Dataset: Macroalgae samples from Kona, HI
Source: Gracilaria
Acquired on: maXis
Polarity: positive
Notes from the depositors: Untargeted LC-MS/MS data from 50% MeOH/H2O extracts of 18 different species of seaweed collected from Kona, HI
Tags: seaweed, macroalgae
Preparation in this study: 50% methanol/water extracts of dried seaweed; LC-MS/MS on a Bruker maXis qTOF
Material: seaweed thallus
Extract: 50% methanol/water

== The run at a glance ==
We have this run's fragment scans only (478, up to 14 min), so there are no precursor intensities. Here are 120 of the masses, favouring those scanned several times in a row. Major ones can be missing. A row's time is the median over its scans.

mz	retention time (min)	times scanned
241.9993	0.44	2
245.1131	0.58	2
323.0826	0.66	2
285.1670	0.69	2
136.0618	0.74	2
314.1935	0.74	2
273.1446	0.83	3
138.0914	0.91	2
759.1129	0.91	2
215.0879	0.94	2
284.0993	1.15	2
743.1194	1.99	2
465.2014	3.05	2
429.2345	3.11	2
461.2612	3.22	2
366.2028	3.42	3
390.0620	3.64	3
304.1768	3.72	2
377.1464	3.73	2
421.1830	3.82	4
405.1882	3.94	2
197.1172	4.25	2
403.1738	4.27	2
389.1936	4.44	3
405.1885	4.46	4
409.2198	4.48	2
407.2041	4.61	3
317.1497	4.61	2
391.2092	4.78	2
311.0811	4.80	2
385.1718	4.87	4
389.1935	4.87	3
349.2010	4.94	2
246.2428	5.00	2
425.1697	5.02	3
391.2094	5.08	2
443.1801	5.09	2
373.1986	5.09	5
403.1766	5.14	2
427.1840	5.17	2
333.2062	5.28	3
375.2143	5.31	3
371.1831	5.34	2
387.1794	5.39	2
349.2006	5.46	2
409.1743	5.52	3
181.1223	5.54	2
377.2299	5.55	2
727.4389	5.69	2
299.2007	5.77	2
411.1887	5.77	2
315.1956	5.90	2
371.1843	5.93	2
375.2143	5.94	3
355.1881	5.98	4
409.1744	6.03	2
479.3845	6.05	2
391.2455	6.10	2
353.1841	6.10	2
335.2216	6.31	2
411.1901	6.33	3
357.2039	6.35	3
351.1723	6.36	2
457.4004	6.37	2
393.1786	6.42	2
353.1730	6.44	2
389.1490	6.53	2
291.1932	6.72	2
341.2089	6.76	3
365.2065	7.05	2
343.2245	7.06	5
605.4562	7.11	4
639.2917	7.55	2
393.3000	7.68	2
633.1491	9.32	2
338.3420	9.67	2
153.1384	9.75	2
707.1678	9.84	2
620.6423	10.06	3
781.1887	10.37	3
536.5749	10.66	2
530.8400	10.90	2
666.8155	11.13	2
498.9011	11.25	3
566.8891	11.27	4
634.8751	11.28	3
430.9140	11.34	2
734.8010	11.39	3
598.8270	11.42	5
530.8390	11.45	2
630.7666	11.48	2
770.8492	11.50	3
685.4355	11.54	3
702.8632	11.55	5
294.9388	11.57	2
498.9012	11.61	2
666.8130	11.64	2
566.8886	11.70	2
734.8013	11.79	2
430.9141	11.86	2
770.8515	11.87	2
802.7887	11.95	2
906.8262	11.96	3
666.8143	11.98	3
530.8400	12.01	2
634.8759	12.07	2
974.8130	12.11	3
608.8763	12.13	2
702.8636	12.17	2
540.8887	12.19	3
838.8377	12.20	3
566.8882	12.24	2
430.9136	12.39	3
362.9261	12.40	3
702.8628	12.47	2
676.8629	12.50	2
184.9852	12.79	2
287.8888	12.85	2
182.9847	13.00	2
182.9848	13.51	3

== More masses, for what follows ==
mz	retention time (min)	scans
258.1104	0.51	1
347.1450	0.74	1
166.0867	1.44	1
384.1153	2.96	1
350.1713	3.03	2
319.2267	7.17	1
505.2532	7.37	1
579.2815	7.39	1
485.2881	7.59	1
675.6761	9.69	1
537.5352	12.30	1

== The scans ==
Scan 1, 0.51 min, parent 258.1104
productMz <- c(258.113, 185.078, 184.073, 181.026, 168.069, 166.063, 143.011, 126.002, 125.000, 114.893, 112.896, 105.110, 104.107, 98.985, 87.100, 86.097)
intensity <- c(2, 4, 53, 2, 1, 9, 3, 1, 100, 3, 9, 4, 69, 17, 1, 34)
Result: C8H20NO6P, seen as [M+H]+. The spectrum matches Glycero-3-phosphocholine, C[N+](C)(C)CCOP(=O)([O-])OCC(O)CO (MSI level 2).
Peaks: m/z 86.097 C5H12N+; m/z 98.985 H4O4P+; m/z 104.107 C5H14NO+ choline; m/z 125.000 C2H6O4P+; m/z 166.063 C5H13NO3P+ (piece *P(=O)([O-])OCC[N+](C)(C)C); m/z 181.026 C5H10O5P+; m/z 184.073 C5H15NO4P+ phosphocholine head group; m/z 258.113 C8H21NO6P+ (precursor)

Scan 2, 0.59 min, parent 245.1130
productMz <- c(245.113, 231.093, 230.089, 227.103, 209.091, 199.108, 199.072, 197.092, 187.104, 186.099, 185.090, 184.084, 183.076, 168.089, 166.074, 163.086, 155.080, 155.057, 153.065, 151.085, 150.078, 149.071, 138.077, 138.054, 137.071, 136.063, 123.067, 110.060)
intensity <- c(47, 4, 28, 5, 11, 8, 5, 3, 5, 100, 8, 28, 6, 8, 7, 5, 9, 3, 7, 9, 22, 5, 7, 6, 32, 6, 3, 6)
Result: Likely Palythine, COC1=C(NCC(=O)O)CC(O)(CO)CC1=N (C10H16N2O5, [M+H]+). (p = 0.81).
Peaks: m/z 110.060 C6H8NO+; m/z 137.071 C7H9N2O+; m/z 149.071 C8H9N2O+; m/z 153.065 C7H9N2O2+ (C3H8O3 lost); m/z 163.086 C9H11N2O+; m/z 183.076 C8H11N2O3+ (C2H6O2 lost); m/z 184.084 C8H12N2O3+•; m/z 199.072 C8H11N2O4+ (C2H6O lost); m/z 199.108 C9H15N2O3+ (CH2O2 lost); m/z 227.103 C10H15N2O4+ (H2O lost); m/z 230.089 C9H14N2O5+•; m/z 245.113 C10H17N2O5+ (precursor)
Possible structures for C10H16N2O5 [M+H]+ (probability): Palythine, COC1=C(NCC(=O)O)CC(O)(CO)CC1=N 81%; something else 19%

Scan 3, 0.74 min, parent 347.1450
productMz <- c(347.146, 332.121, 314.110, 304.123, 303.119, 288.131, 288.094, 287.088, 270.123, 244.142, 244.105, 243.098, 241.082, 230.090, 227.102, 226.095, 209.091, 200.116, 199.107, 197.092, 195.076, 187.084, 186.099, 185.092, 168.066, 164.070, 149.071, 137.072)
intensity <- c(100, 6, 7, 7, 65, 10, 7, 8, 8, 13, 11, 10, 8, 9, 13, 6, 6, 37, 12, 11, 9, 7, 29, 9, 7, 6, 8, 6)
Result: Likely Porphyra-334, COC1=C(NC(C(=O)O)C(C)O)CC(O)(CO)CC1=NCC(=O)O (C14H22N2O8, [M+H]+). (p = 0.79). Likely class: Carboxylic acids and derivatives.
Peaks: m/z 149.071 C8H9N2O+; m/z 164.070 C9H10NO2+; m/z 168.066 C8H10NO3+; m/z 185.092 C8H13N2O3+; m/z 195.076 C9H11N2O3+; m/z 197.092 C9H13N2O3+; m/z 199.107 C9H15N2O3+; m/z 227.102 C10H15N2O4+; m/z 230.090 C9H14N2O5+•; m/z 241.082 C10H13N2O5+; m/z 243.098 C10H15N2O5+ (piece *NC1=C(OC)C(=NCC(=O)O)CC(O)(CO)C1); m/z 244.105 C10H16N2O5+•; m/z 270.123 C12H18N2O5+•; m/z 287.088 C11H15N2O7+ (C3H8O lost); m/z 288.131 C12H20N2O6+•; m/z 303.119 C12H19N2O7+ (C2H4O lost); m/z 347.146 C14H23N2O8+ (precursor)
Possible structures for C14H22N2O8 [M+H]+ (probability): Porphyra-334, COC1=C(NC(C(=O)O)C(C)O)CC(O)(CO)CC1=NCC(=O)O 79%; something else 21%

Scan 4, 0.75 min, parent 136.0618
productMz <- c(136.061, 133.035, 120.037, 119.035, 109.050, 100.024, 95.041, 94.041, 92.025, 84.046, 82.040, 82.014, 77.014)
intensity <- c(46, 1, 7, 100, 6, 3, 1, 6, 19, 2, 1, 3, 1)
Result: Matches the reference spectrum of Adenine. Formula C5H5N5, ion [M+H]+, structure Nc1ncnc2[nH]cnc12. Isomers are not excluded.
Peaks: m/z 82.040 C3H4N3+ (C2H2N2 lost); m/z 92.025 C4H2N3+ (CH4N2 lost); m/z 94.041 C4H4N3+ (CH2N2 lost); m/z 119.035 C5H3N4+ (NH3 lost); m/z 136.061 C5H6N5+ (precursor)

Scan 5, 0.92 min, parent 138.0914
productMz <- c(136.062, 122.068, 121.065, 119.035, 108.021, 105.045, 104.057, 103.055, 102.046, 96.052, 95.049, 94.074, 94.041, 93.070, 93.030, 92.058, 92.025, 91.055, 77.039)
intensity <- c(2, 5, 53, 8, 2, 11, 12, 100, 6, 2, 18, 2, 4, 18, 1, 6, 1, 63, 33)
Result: C8H11NO, seen as [M+H]+. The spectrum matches Tyramine, NCCc1ccc(O)cc1 (MSI level 2).
Peaks: m/z 77.039 C6H5+ phenyl; m/z 91.055 C7H7+ benzyl/tropylium; m/z 93.070 C7H9+ (CH3NO lost); m/z 95.049 C6H7O+ (C2H5N lost); m/z 103.055 C8H7+ (H2O + NH3 lost); m/z 121.065 C8H9O+ (NH3 lost)

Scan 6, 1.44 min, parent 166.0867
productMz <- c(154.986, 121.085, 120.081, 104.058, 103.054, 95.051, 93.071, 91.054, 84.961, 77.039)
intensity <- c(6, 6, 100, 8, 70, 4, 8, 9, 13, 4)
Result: [M+H]+, C9H11NO2, NC(Cc1ccccc1)C(=O)O, Phenylalanine [level 2].
Peaks: m/z 91.054 C7H7+ benzyl/tropylium; m/z 103.054 C8H7+ (CH5NO2 lost); m/z 120.081 C8H10N+ phenylalanine immonium

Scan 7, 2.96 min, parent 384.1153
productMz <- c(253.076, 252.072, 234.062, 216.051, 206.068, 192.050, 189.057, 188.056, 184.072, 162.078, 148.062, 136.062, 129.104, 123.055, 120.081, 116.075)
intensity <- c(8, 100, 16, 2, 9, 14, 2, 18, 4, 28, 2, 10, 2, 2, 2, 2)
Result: S-N6-succinyladenosine, C14H17N5O8, [M+H]+, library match (level 2). SMILES O=C(O)CC(Nc1ncnc2c1ncn2C1OC(CO)C(O)C1O)C(=O)O.
Peaks: m/z 136.062 C5H6N5+ protonated adenine; m/z 148.062 C6H6N5+; m/z 162.078 C7H8N5+; m/z 192.050 C6H10NO6+; m/z 206.068 C8H8N5O2+; m/z 252.072 C9H10N5O4+ (piece *n1cnc2c(NC(CC(=O)O)C(=O)O)ncnc21)

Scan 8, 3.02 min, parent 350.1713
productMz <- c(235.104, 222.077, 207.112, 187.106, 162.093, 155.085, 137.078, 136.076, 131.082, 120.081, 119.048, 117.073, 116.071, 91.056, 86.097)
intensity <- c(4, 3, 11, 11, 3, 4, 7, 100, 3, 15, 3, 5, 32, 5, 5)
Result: [M+H]+ of C17H23N3O5; a weak lead is Ala-Tyr-Pro, CC(N)C(=O)NC(Cc1ccc(O)cc1)C(=O)N1CCCC1C(=O)O or something close to it. (p = 0.52).
Peaks: m/z 86.097 C5H12N+; m/z 116.071 C5H10NO2+; m/z 120.081 C8H10N+; m/z 136.076 C8H10NO+; m/z 207.112 C11H15N2O2+
Possible structures for C17H23N3O5 [M+H]+ (probability): Ala-Tyr-Pro, CC(N)C(=O)NC(Cc1ccc(O)cc1)C(=O)N1CCCC1C(=O)O 27%; Tyr-Ala-Pro, CC(NC(=O)C(N)Cc1ccc(O)cc1)C(=O)N1CCCC1C(=O)O 14%; something else 59%

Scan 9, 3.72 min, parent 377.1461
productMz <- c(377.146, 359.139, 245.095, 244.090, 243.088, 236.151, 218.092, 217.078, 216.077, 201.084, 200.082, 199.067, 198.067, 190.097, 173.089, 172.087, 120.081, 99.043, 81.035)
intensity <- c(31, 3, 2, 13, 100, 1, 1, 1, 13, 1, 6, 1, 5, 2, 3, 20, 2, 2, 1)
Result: Neutral formula C17H20N4O6 ([M+H]+); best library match Riboflavin, SMILES c1(=O)nc2n(CC(O)C(O)C(O)CO)c3cc(C)c(C)cc3nc-2c(=O)[nH]1.
Peaks: m/z 81.035 C5H5O+; m/z 172.087 C10H10N3+; m/z 190.097 C10H12N3O+; m/z 198.067 C11H8N3O+; m/z 200.082 C11H10N3O+; m/z 216.077 C11H10N3O2+; m/z 218.092 C11H12N3O2+; m/z 377.146 C17H21N4O6+ (precursor)

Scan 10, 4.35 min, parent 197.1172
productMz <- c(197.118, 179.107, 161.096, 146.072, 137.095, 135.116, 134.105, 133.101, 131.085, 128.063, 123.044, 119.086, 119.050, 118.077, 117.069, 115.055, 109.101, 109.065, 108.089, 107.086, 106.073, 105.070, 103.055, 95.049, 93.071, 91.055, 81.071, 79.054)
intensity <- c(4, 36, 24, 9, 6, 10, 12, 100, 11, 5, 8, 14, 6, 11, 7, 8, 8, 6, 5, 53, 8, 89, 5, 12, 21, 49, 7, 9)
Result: [M+H]+, C11H16O3, CC1(C)CC(O)CC2(C)OC(=O)C=C12, Loliolide [level 2].
Peaks: m/z 79.054 C6H7+; m/z 91.055 C7H7+; m/z 93.071 C7H9+; m/z 95.049 C6H7O+; m/z 103.055 C8H7+; m/z 105.070 C8H9+ (C3H8O3 lost); m/z 107.086 C8H11+ (C3H6O3 lost); m/z 109.065 C7H9O+ (C4H8O2 lost); m/z 109.101 C8H13+ (C3H4O3 lost); m/z 115.055 C9H7+; m/z 117.069 C9H9+; m/z 118.077 C9H10+•; m/z 119.086 C9H11+ (C2H6O3 lost); m/z 123.044 C7H7O2+ (C4H10O lost); m/z 131.085 C10H11+; m/z 133.101 C10H13+ (CH2O2 + H2O lost); m/z 137.095 C9H13O+ (C2H4O2 lost); m/z 161.096 C11H13O+ (2 H2O lost); m/z 179.107 C11H15O2+ (H2O lost); m/z 197.118 C11H17O3+ (precursor)

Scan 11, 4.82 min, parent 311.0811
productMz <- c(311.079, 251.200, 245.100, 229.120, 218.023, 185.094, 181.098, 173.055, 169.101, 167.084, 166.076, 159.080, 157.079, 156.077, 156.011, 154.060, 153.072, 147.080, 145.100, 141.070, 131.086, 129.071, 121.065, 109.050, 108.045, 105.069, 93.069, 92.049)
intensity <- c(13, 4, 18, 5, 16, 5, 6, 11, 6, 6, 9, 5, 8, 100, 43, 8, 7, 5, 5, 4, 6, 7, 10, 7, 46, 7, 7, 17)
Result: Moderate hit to Sulfadimethoxine, COc1cc(NS(=O)(=O)c2ccc(N)cc2)nc(OC)n1; C12H14N4O4S as [M+H]+. The formula is firmer than the structure. The isomer Sulfadoxine (COc1ncnc(NS(=O)(=O)c2ccc(N)cc2)c1OC) fits about as well.
Peaks: m/z 92.049 C6H6N+; m/z 108.045 C6H6NO+; m/z 156.011 C6H6NO2S+; m/z 156.077 C6H10N3O2+; m/z 173.055 C6H9N2O4+; m/z 218.023 C6H8N3O4S+ (C6H7N lost); m/z 311.079 C12H15N4O4S+ (precursor)

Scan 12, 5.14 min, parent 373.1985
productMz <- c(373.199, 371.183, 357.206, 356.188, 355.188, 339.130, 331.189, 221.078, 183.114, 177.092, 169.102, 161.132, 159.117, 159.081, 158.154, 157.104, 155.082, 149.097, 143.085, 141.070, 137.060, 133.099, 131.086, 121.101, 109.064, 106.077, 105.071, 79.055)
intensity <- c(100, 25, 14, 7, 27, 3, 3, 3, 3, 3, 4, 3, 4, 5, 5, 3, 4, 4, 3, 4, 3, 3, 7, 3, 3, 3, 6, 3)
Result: Ion C20H30NaO5+, likely [M+Na]+ of C20H30O5; structure open. (p = 0.96).
Peaks: m/z 79.055 C6H7+; m/z 105.071 C8H9+; m/z 106.077 C8H10+•; m/z 121.101 C9H13+; m/z 131.086 C10H11+; m/z 137.060 C8H9O2+; m/z 141.070 C11H9+; m/z 143.085 C11H11+; m/z 149.097 C10H13O+; m/z 159.081 C11H11O+; m/z 159.117 C12H15+; m/z 161.132 C12H17+; m/z 169.102 C13H13+; m/z 177.092 C11H13O2+; m/z 221.078 C10H14NaO4+; m/z 331.189 C18H28NaO4+ (C2H2O lost); m/z 355.188 C20H28NaO4+ (H2O lost); m/z 373.199 C20H30NaO5+ (precursor)

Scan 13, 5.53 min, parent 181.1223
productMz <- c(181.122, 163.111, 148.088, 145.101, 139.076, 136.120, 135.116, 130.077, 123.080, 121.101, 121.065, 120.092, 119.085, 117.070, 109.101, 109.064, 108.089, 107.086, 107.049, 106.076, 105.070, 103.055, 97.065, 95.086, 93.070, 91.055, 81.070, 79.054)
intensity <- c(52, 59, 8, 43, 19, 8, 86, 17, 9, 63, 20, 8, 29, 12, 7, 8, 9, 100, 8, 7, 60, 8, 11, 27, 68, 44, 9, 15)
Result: Tentative: Dihydroactinidiolide (C11H16O2, [M+H]+), CC1(C)CCCC2(C)OC(=O)C=C12, or a close isomer.
Peaks: m/z 79.054 C6H7+; m/z 81.070 C6H9+; m/z 91.055 C7H7+ (C4H10O2 lost); m/z 93.070 C7H9+ (C4H8O2 lost); m/z 95.086 C7H11+ (C4H6O2 lost); m/z 97.065 C6H9O+ (C5H8O lost); m/z 103.055 C8H7+; m/z 105.070 C8H9+ (C3H8O2 lost); m/z 107.049 C7H7O+ (C4H10O lost); m/z 107.086 C8H11+ (C3H6O2 lost); m/z 109.101 C8H13+ (C3H4O2 lost); m/z 117.070 C9H9+; m/z 119.085 C9H11+ (C2H6O2 lost); m/z 121.065 C8H9O+ (C3H8O lost); m/z 121.101 C9H13+ (C2H4O2 lost); m/z 123.080 C8H11O+ (C3H6O lost); m/z 135.116 C10H15+ (CH2O2 lost); m/z 139.076 C8H11O2+ (C3H6 lost); m/z 145.101 C11H13+ (2 H2O lost); m/z 163.111 C11H15O+ (H2O lost); m/z 181.122 C11H17O2+ (precursor)

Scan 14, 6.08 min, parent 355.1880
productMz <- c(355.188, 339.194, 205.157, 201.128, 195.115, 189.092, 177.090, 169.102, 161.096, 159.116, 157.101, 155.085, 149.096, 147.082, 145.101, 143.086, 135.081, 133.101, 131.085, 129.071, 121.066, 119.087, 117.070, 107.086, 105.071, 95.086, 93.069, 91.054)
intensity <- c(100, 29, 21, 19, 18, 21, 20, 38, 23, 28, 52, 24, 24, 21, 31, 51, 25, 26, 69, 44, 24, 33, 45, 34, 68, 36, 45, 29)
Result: Ion C20H28NaO4+, likely [M+Na]+ of C20H28O4; structure open. (p = 0.87).
Peaks: m/z 91.054 C7H7+; m/z 93.069 C7H9+; m/z 95.086 C7H11+; m/z 105.071 C8H9+; m/z 107.086 C8H11+; m/z 117.070 C9H9+; m/z 119.087 C9H11+; m/z 121.066 C8H9O+; m/z 129.071 C10H9+; m/z 133.101 C10H13+; m/z 135.081 C9H11O+; m/z 143.086 C11H11+; m/z 145.101 C11H13+; m/z 149.096 C10H13O+; m/z 155.085 C12H11+; m/z 157.101 C12H13+; m/z 159.116 C12H15+; m/z 161.096 C11H13O+; m/z 169.102 C13H13+; m/z 201.128 C14H17O+; m/z 205.157 C12H22NaO+; m/z 355.188 C20H28NaO4+ (precursor)

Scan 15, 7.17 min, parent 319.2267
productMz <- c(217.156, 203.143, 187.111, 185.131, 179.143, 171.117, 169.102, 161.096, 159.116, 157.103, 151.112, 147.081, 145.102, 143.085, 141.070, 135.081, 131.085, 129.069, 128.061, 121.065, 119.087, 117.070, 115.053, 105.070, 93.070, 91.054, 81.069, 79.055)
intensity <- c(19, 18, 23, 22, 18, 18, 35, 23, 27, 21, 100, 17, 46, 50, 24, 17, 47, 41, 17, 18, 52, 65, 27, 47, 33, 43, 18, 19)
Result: Probably FA 20:5;O, C20H30O3, as [M+H]+. (p = 0.74).
Peaks: m/z 79.055 C6H7+; m/z 81.069 C6H9+; m/z 91.054 C7H7+; m/z 93.070 C7H9+; m/z 105.070 C8H9+; m/z 115.053 C9H7+; m/z 117.070 C9H9+; m/z 119.087 C9H11+; m/z 121.065 C8H9O+; m/z 128.061 C10H8+•; m/z 129.069 C10H9+; m/z 131.085 C10H11+; m/z 135.081 C9H11O+; m/z 141.070 C11H9+; m/z 143.085 C11H11+; m/z 145.102 C11H13+; m/z 147.081 C10H11O+; m/z 151.112 C10H15O+; m/z 159.116 C12H15+; m/z 161.096 C11H13O+; m/z 169.102 C13H13+; m/z 171.117 C13H15+; m/z 179.143 C12H19O+; m/z 203.143 C14H19O+

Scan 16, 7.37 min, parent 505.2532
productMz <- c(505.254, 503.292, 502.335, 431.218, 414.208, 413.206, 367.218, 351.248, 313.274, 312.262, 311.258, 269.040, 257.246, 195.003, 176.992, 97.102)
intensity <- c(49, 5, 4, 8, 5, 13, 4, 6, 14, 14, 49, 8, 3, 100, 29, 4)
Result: [M+Na]+ of LPG 16:1, C22H43O9P. (p = 0.95).
Peaks: m/z 97.102 C7H13+; m/z 176.992 C3H7NaO5P+; m/z 195.003 C3H9NaO6P+; m/z 311.258 C19H35O3+; m/z 313.274 C19H37O3+; m/z 413.206 C19H35NaO6P+ (C3H8O3 lost); m/z 431.218 C19H37NaO7P+ (C3H6O2 lost); m/z 505.254 C22H43NaO9P+ (precursor)

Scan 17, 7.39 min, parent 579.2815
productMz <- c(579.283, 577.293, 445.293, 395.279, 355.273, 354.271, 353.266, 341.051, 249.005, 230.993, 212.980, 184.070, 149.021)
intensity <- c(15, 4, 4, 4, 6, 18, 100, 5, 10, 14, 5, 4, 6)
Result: Probably SQMG 16:0, C25H48O11S, as [M+Na]+. (p = 0.75).
Peaks: m/z 341.051 C9H18NaO10S+; m/z 353.266 C19H38NaO4+; m/z 579.283 C25H48NaO11S+ (precursor)

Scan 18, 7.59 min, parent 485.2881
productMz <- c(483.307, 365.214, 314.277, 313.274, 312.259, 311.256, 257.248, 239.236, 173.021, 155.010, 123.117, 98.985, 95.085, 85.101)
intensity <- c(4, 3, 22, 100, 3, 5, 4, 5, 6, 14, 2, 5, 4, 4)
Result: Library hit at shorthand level: LPG 16:0 | C22H45O9P | [M+H]+.
Peaks: m/z 155.010 C3H8O5P+; m/z 173.021 C3H10O6P+; m/z 257.248 C16H33O2+; m/z 313.274 C19H37O3+

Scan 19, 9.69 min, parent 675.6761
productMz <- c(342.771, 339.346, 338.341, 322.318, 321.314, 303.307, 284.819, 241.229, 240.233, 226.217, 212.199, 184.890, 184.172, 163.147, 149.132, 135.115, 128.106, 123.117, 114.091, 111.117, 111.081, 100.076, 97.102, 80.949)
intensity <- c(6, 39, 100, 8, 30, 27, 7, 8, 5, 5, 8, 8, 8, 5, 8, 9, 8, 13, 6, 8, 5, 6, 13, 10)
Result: Tentatively the lipid FA 22:1 amide (C22H43NO, [2M+H]+). Another ion of the same compound would help confirm this. (p = 0.89).
Peaks: m/z 100.076 C5H10NO+; m/z 111.081 C7H11O+; m/z 111.117 C8H15+; m/z 114.091 C6H12NO+; m/z 123.117 C9H15+; m/z 149.132 C11H17+; m/z 226.217 C14H28NO+; m/z 240.233 C15H30NO+; m/z 321.314 C22H41O+; m/z 338.341 C22H44NO+

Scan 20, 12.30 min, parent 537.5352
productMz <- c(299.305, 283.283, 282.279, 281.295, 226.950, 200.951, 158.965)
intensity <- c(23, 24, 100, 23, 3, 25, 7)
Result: [M+H]+ of C34H68N2O2; a weak lead is N-[2-(hexadecanoylamino)ethyl]hexadecanamide, CCCCCCCCCCCCCCCC(=O)NCCNC(=O)CCCCCCCCCCCCCCC or something close to it. (p = 0.67).
Peaks: m/z 281.295 C18H37N2+; m/z 282.279 C18H36NO+; m/z 299.305 C18H39N2O+

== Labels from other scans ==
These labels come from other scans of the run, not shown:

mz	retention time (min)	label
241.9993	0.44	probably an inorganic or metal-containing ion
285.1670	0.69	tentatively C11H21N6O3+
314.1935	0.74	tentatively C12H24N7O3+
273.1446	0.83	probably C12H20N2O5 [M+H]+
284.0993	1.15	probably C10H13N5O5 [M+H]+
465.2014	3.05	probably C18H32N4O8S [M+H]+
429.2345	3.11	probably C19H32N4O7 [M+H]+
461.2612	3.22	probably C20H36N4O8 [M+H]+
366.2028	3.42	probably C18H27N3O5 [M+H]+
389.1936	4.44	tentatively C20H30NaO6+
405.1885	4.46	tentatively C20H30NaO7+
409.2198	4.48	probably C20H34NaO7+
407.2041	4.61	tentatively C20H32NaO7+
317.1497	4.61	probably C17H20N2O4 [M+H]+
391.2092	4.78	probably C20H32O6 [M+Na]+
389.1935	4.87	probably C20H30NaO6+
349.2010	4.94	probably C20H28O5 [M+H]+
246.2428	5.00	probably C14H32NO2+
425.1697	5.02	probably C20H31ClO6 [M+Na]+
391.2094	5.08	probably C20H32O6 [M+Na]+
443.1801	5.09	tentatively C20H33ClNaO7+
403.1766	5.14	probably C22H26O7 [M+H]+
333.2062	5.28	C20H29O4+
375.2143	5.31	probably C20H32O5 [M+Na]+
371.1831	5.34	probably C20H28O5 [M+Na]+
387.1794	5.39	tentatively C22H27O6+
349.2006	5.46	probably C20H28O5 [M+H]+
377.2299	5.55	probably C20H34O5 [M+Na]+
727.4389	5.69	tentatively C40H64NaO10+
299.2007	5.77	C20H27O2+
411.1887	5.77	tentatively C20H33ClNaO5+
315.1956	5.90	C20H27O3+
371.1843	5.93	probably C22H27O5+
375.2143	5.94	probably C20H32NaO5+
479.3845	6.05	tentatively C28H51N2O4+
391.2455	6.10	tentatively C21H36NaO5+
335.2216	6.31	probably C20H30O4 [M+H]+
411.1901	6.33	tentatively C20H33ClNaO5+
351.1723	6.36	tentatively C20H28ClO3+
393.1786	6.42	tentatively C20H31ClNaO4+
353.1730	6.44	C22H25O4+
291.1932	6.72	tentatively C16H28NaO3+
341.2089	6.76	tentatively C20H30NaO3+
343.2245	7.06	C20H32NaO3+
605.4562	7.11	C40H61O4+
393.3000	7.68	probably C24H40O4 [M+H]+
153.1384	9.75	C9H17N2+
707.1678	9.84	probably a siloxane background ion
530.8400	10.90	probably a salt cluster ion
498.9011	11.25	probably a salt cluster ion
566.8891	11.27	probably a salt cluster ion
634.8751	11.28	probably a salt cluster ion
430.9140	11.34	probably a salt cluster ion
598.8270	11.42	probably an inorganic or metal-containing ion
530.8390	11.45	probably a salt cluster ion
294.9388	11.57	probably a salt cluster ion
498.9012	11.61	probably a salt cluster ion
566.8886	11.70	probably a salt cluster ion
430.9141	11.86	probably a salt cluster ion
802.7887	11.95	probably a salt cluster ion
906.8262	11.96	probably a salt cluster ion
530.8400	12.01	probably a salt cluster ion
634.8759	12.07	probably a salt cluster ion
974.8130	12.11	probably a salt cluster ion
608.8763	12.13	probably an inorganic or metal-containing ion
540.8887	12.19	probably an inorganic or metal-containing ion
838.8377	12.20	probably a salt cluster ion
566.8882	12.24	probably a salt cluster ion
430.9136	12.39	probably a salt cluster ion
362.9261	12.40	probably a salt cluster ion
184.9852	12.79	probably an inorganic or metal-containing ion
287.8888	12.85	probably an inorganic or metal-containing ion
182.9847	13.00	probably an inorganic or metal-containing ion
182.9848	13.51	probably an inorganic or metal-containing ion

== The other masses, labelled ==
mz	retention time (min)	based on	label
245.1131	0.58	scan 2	likely Palythine, C10H16N2O5 [M+H]+
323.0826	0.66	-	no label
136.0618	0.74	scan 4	putatively Adenine, C5H5N5 [M+H]+
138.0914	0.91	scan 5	putatively Tyramine, C8H11NO [M+H]+
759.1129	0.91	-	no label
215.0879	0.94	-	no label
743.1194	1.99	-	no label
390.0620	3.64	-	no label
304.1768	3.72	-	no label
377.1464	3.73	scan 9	putatively Riboflavin, C17H20N4O6 [M+H]+
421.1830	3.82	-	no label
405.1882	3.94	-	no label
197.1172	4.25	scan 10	putatively Loliolide, C11H16O3 [M+H]+
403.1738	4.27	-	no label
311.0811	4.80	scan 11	tentatively Sulfadimethoxine or an isomer, C12H14N4O4S [M+H]+, often an added standard
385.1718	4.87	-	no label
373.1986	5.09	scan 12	probably C20H30O5 [M+Na]+
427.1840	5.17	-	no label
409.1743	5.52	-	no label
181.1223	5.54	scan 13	tentatively Dihydroactinidiolide or an isomer, C11H16O2 [M+H]+
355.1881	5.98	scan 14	probably C20H28O4 [M+Na]+
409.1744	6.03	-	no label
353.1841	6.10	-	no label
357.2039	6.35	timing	probably [M+Na]+ of the molecule that gives 335.2216 (C20H30O4)
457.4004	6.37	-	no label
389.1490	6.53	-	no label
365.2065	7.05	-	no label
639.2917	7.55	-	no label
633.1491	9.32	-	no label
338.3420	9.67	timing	probably [M+H]+ of the molecule that gives 675.6761 (tentatively FA 22:1 amide), usually a lab contaminant
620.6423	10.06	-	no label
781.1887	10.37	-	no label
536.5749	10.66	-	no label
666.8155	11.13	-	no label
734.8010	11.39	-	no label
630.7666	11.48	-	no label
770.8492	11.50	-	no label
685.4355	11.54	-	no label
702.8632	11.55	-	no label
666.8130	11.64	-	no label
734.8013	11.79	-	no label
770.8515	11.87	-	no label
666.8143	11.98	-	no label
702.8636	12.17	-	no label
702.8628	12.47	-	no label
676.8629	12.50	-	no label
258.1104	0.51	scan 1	putatively Glycero-3-phosphocholine, C8H20NO6P [M+H]+
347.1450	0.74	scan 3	likely Porphyra-334, C14H22N2O8 [M+H]+
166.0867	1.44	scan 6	putatively Phenylalanine, C9H11NO2 [M+H]+
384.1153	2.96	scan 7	putatively S-N6-succinyladenosine, C14H17N5O8 [M+H]+
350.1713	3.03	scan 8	tentatively Ala-Tyr-Pro or an isomer, C17H23N3O5 [M+H]+
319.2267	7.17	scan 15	likely FA 20:5;O, C20H30O3 [M+H]+
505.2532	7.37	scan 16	LPG 16:1, C22H43O9P [M+Na]+
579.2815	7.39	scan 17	likely SQMG 16:0, C25H48O11S [M+Na]+
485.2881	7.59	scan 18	putatively LPG 16:0, C22H45O9P [M+H]+
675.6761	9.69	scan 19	tentatively FA 22:1 amide, C22H43NO [2M+H]+, usually a lab contaminant
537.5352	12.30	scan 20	tentatively N-[2-(hexadecanoylamino)ethyl]hexadecanamide or an isomer, C34H68N2O2 [M+H]+, usually a lab contaminant

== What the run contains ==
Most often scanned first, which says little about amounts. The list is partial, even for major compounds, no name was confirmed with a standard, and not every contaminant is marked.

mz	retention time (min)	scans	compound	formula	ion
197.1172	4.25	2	putatively Loliolide	C11H16O3	[M+H]+
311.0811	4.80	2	tentatively Sulfadimethoxine or an isomer, often an added standard	C12H14N4O4S	[M+H]+
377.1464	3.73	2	putatively Riboflavin	C17H20N4O6	[M+H]+
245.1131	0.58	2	likely Palythine	C10H16N2O5	[M+H]+
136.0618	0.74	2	putatively Adenine	C5H5N5	[M+H]+
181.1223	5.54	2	tentatively Dihydroactinidiolide or an isomer	C11H16O2	[M+H]+
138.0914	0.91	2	putatively Tyramine	C8H11NO	[M+H]+
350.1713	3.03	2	tentatively Ala-Tyr-Pro or an isomer	C17H23N3O5	[M+H]+
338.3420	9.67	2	tentatively FA 22:1 amide, usually a lab contaminant	C22H43NO	probably [M+H]+
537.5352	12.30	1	tentatively N-[2-(hexadecanoylamino)ethyl]hexadecanamide or an isomer, usually a lab contaminant	C34H68N2O2	[M+H]+
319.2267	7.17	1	likely FA 20:5;O	C20H30O3	[M+H]+
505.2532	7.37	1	LPG 16:1	C22H43O9P	[M+Na]+
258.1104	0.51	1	putatively Glycero-3-phosphocholine	C8H20NO6P	[M+H]+
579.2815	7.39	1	likely SQMG 16:0	C25H48O11S	[M+Na]+
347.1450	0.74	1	likely Porphyra-334	C14H22N2O8	[M+H]+
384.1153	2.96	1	putatively S-N6-succinyladenosine	C14H17N5O8	[M+H]+
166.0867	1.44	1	putatively Phenylalanine	C9H11NO2	[M+H]+
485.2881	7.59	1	putatively LPG 16:0	C22H45O9P	[M+H]+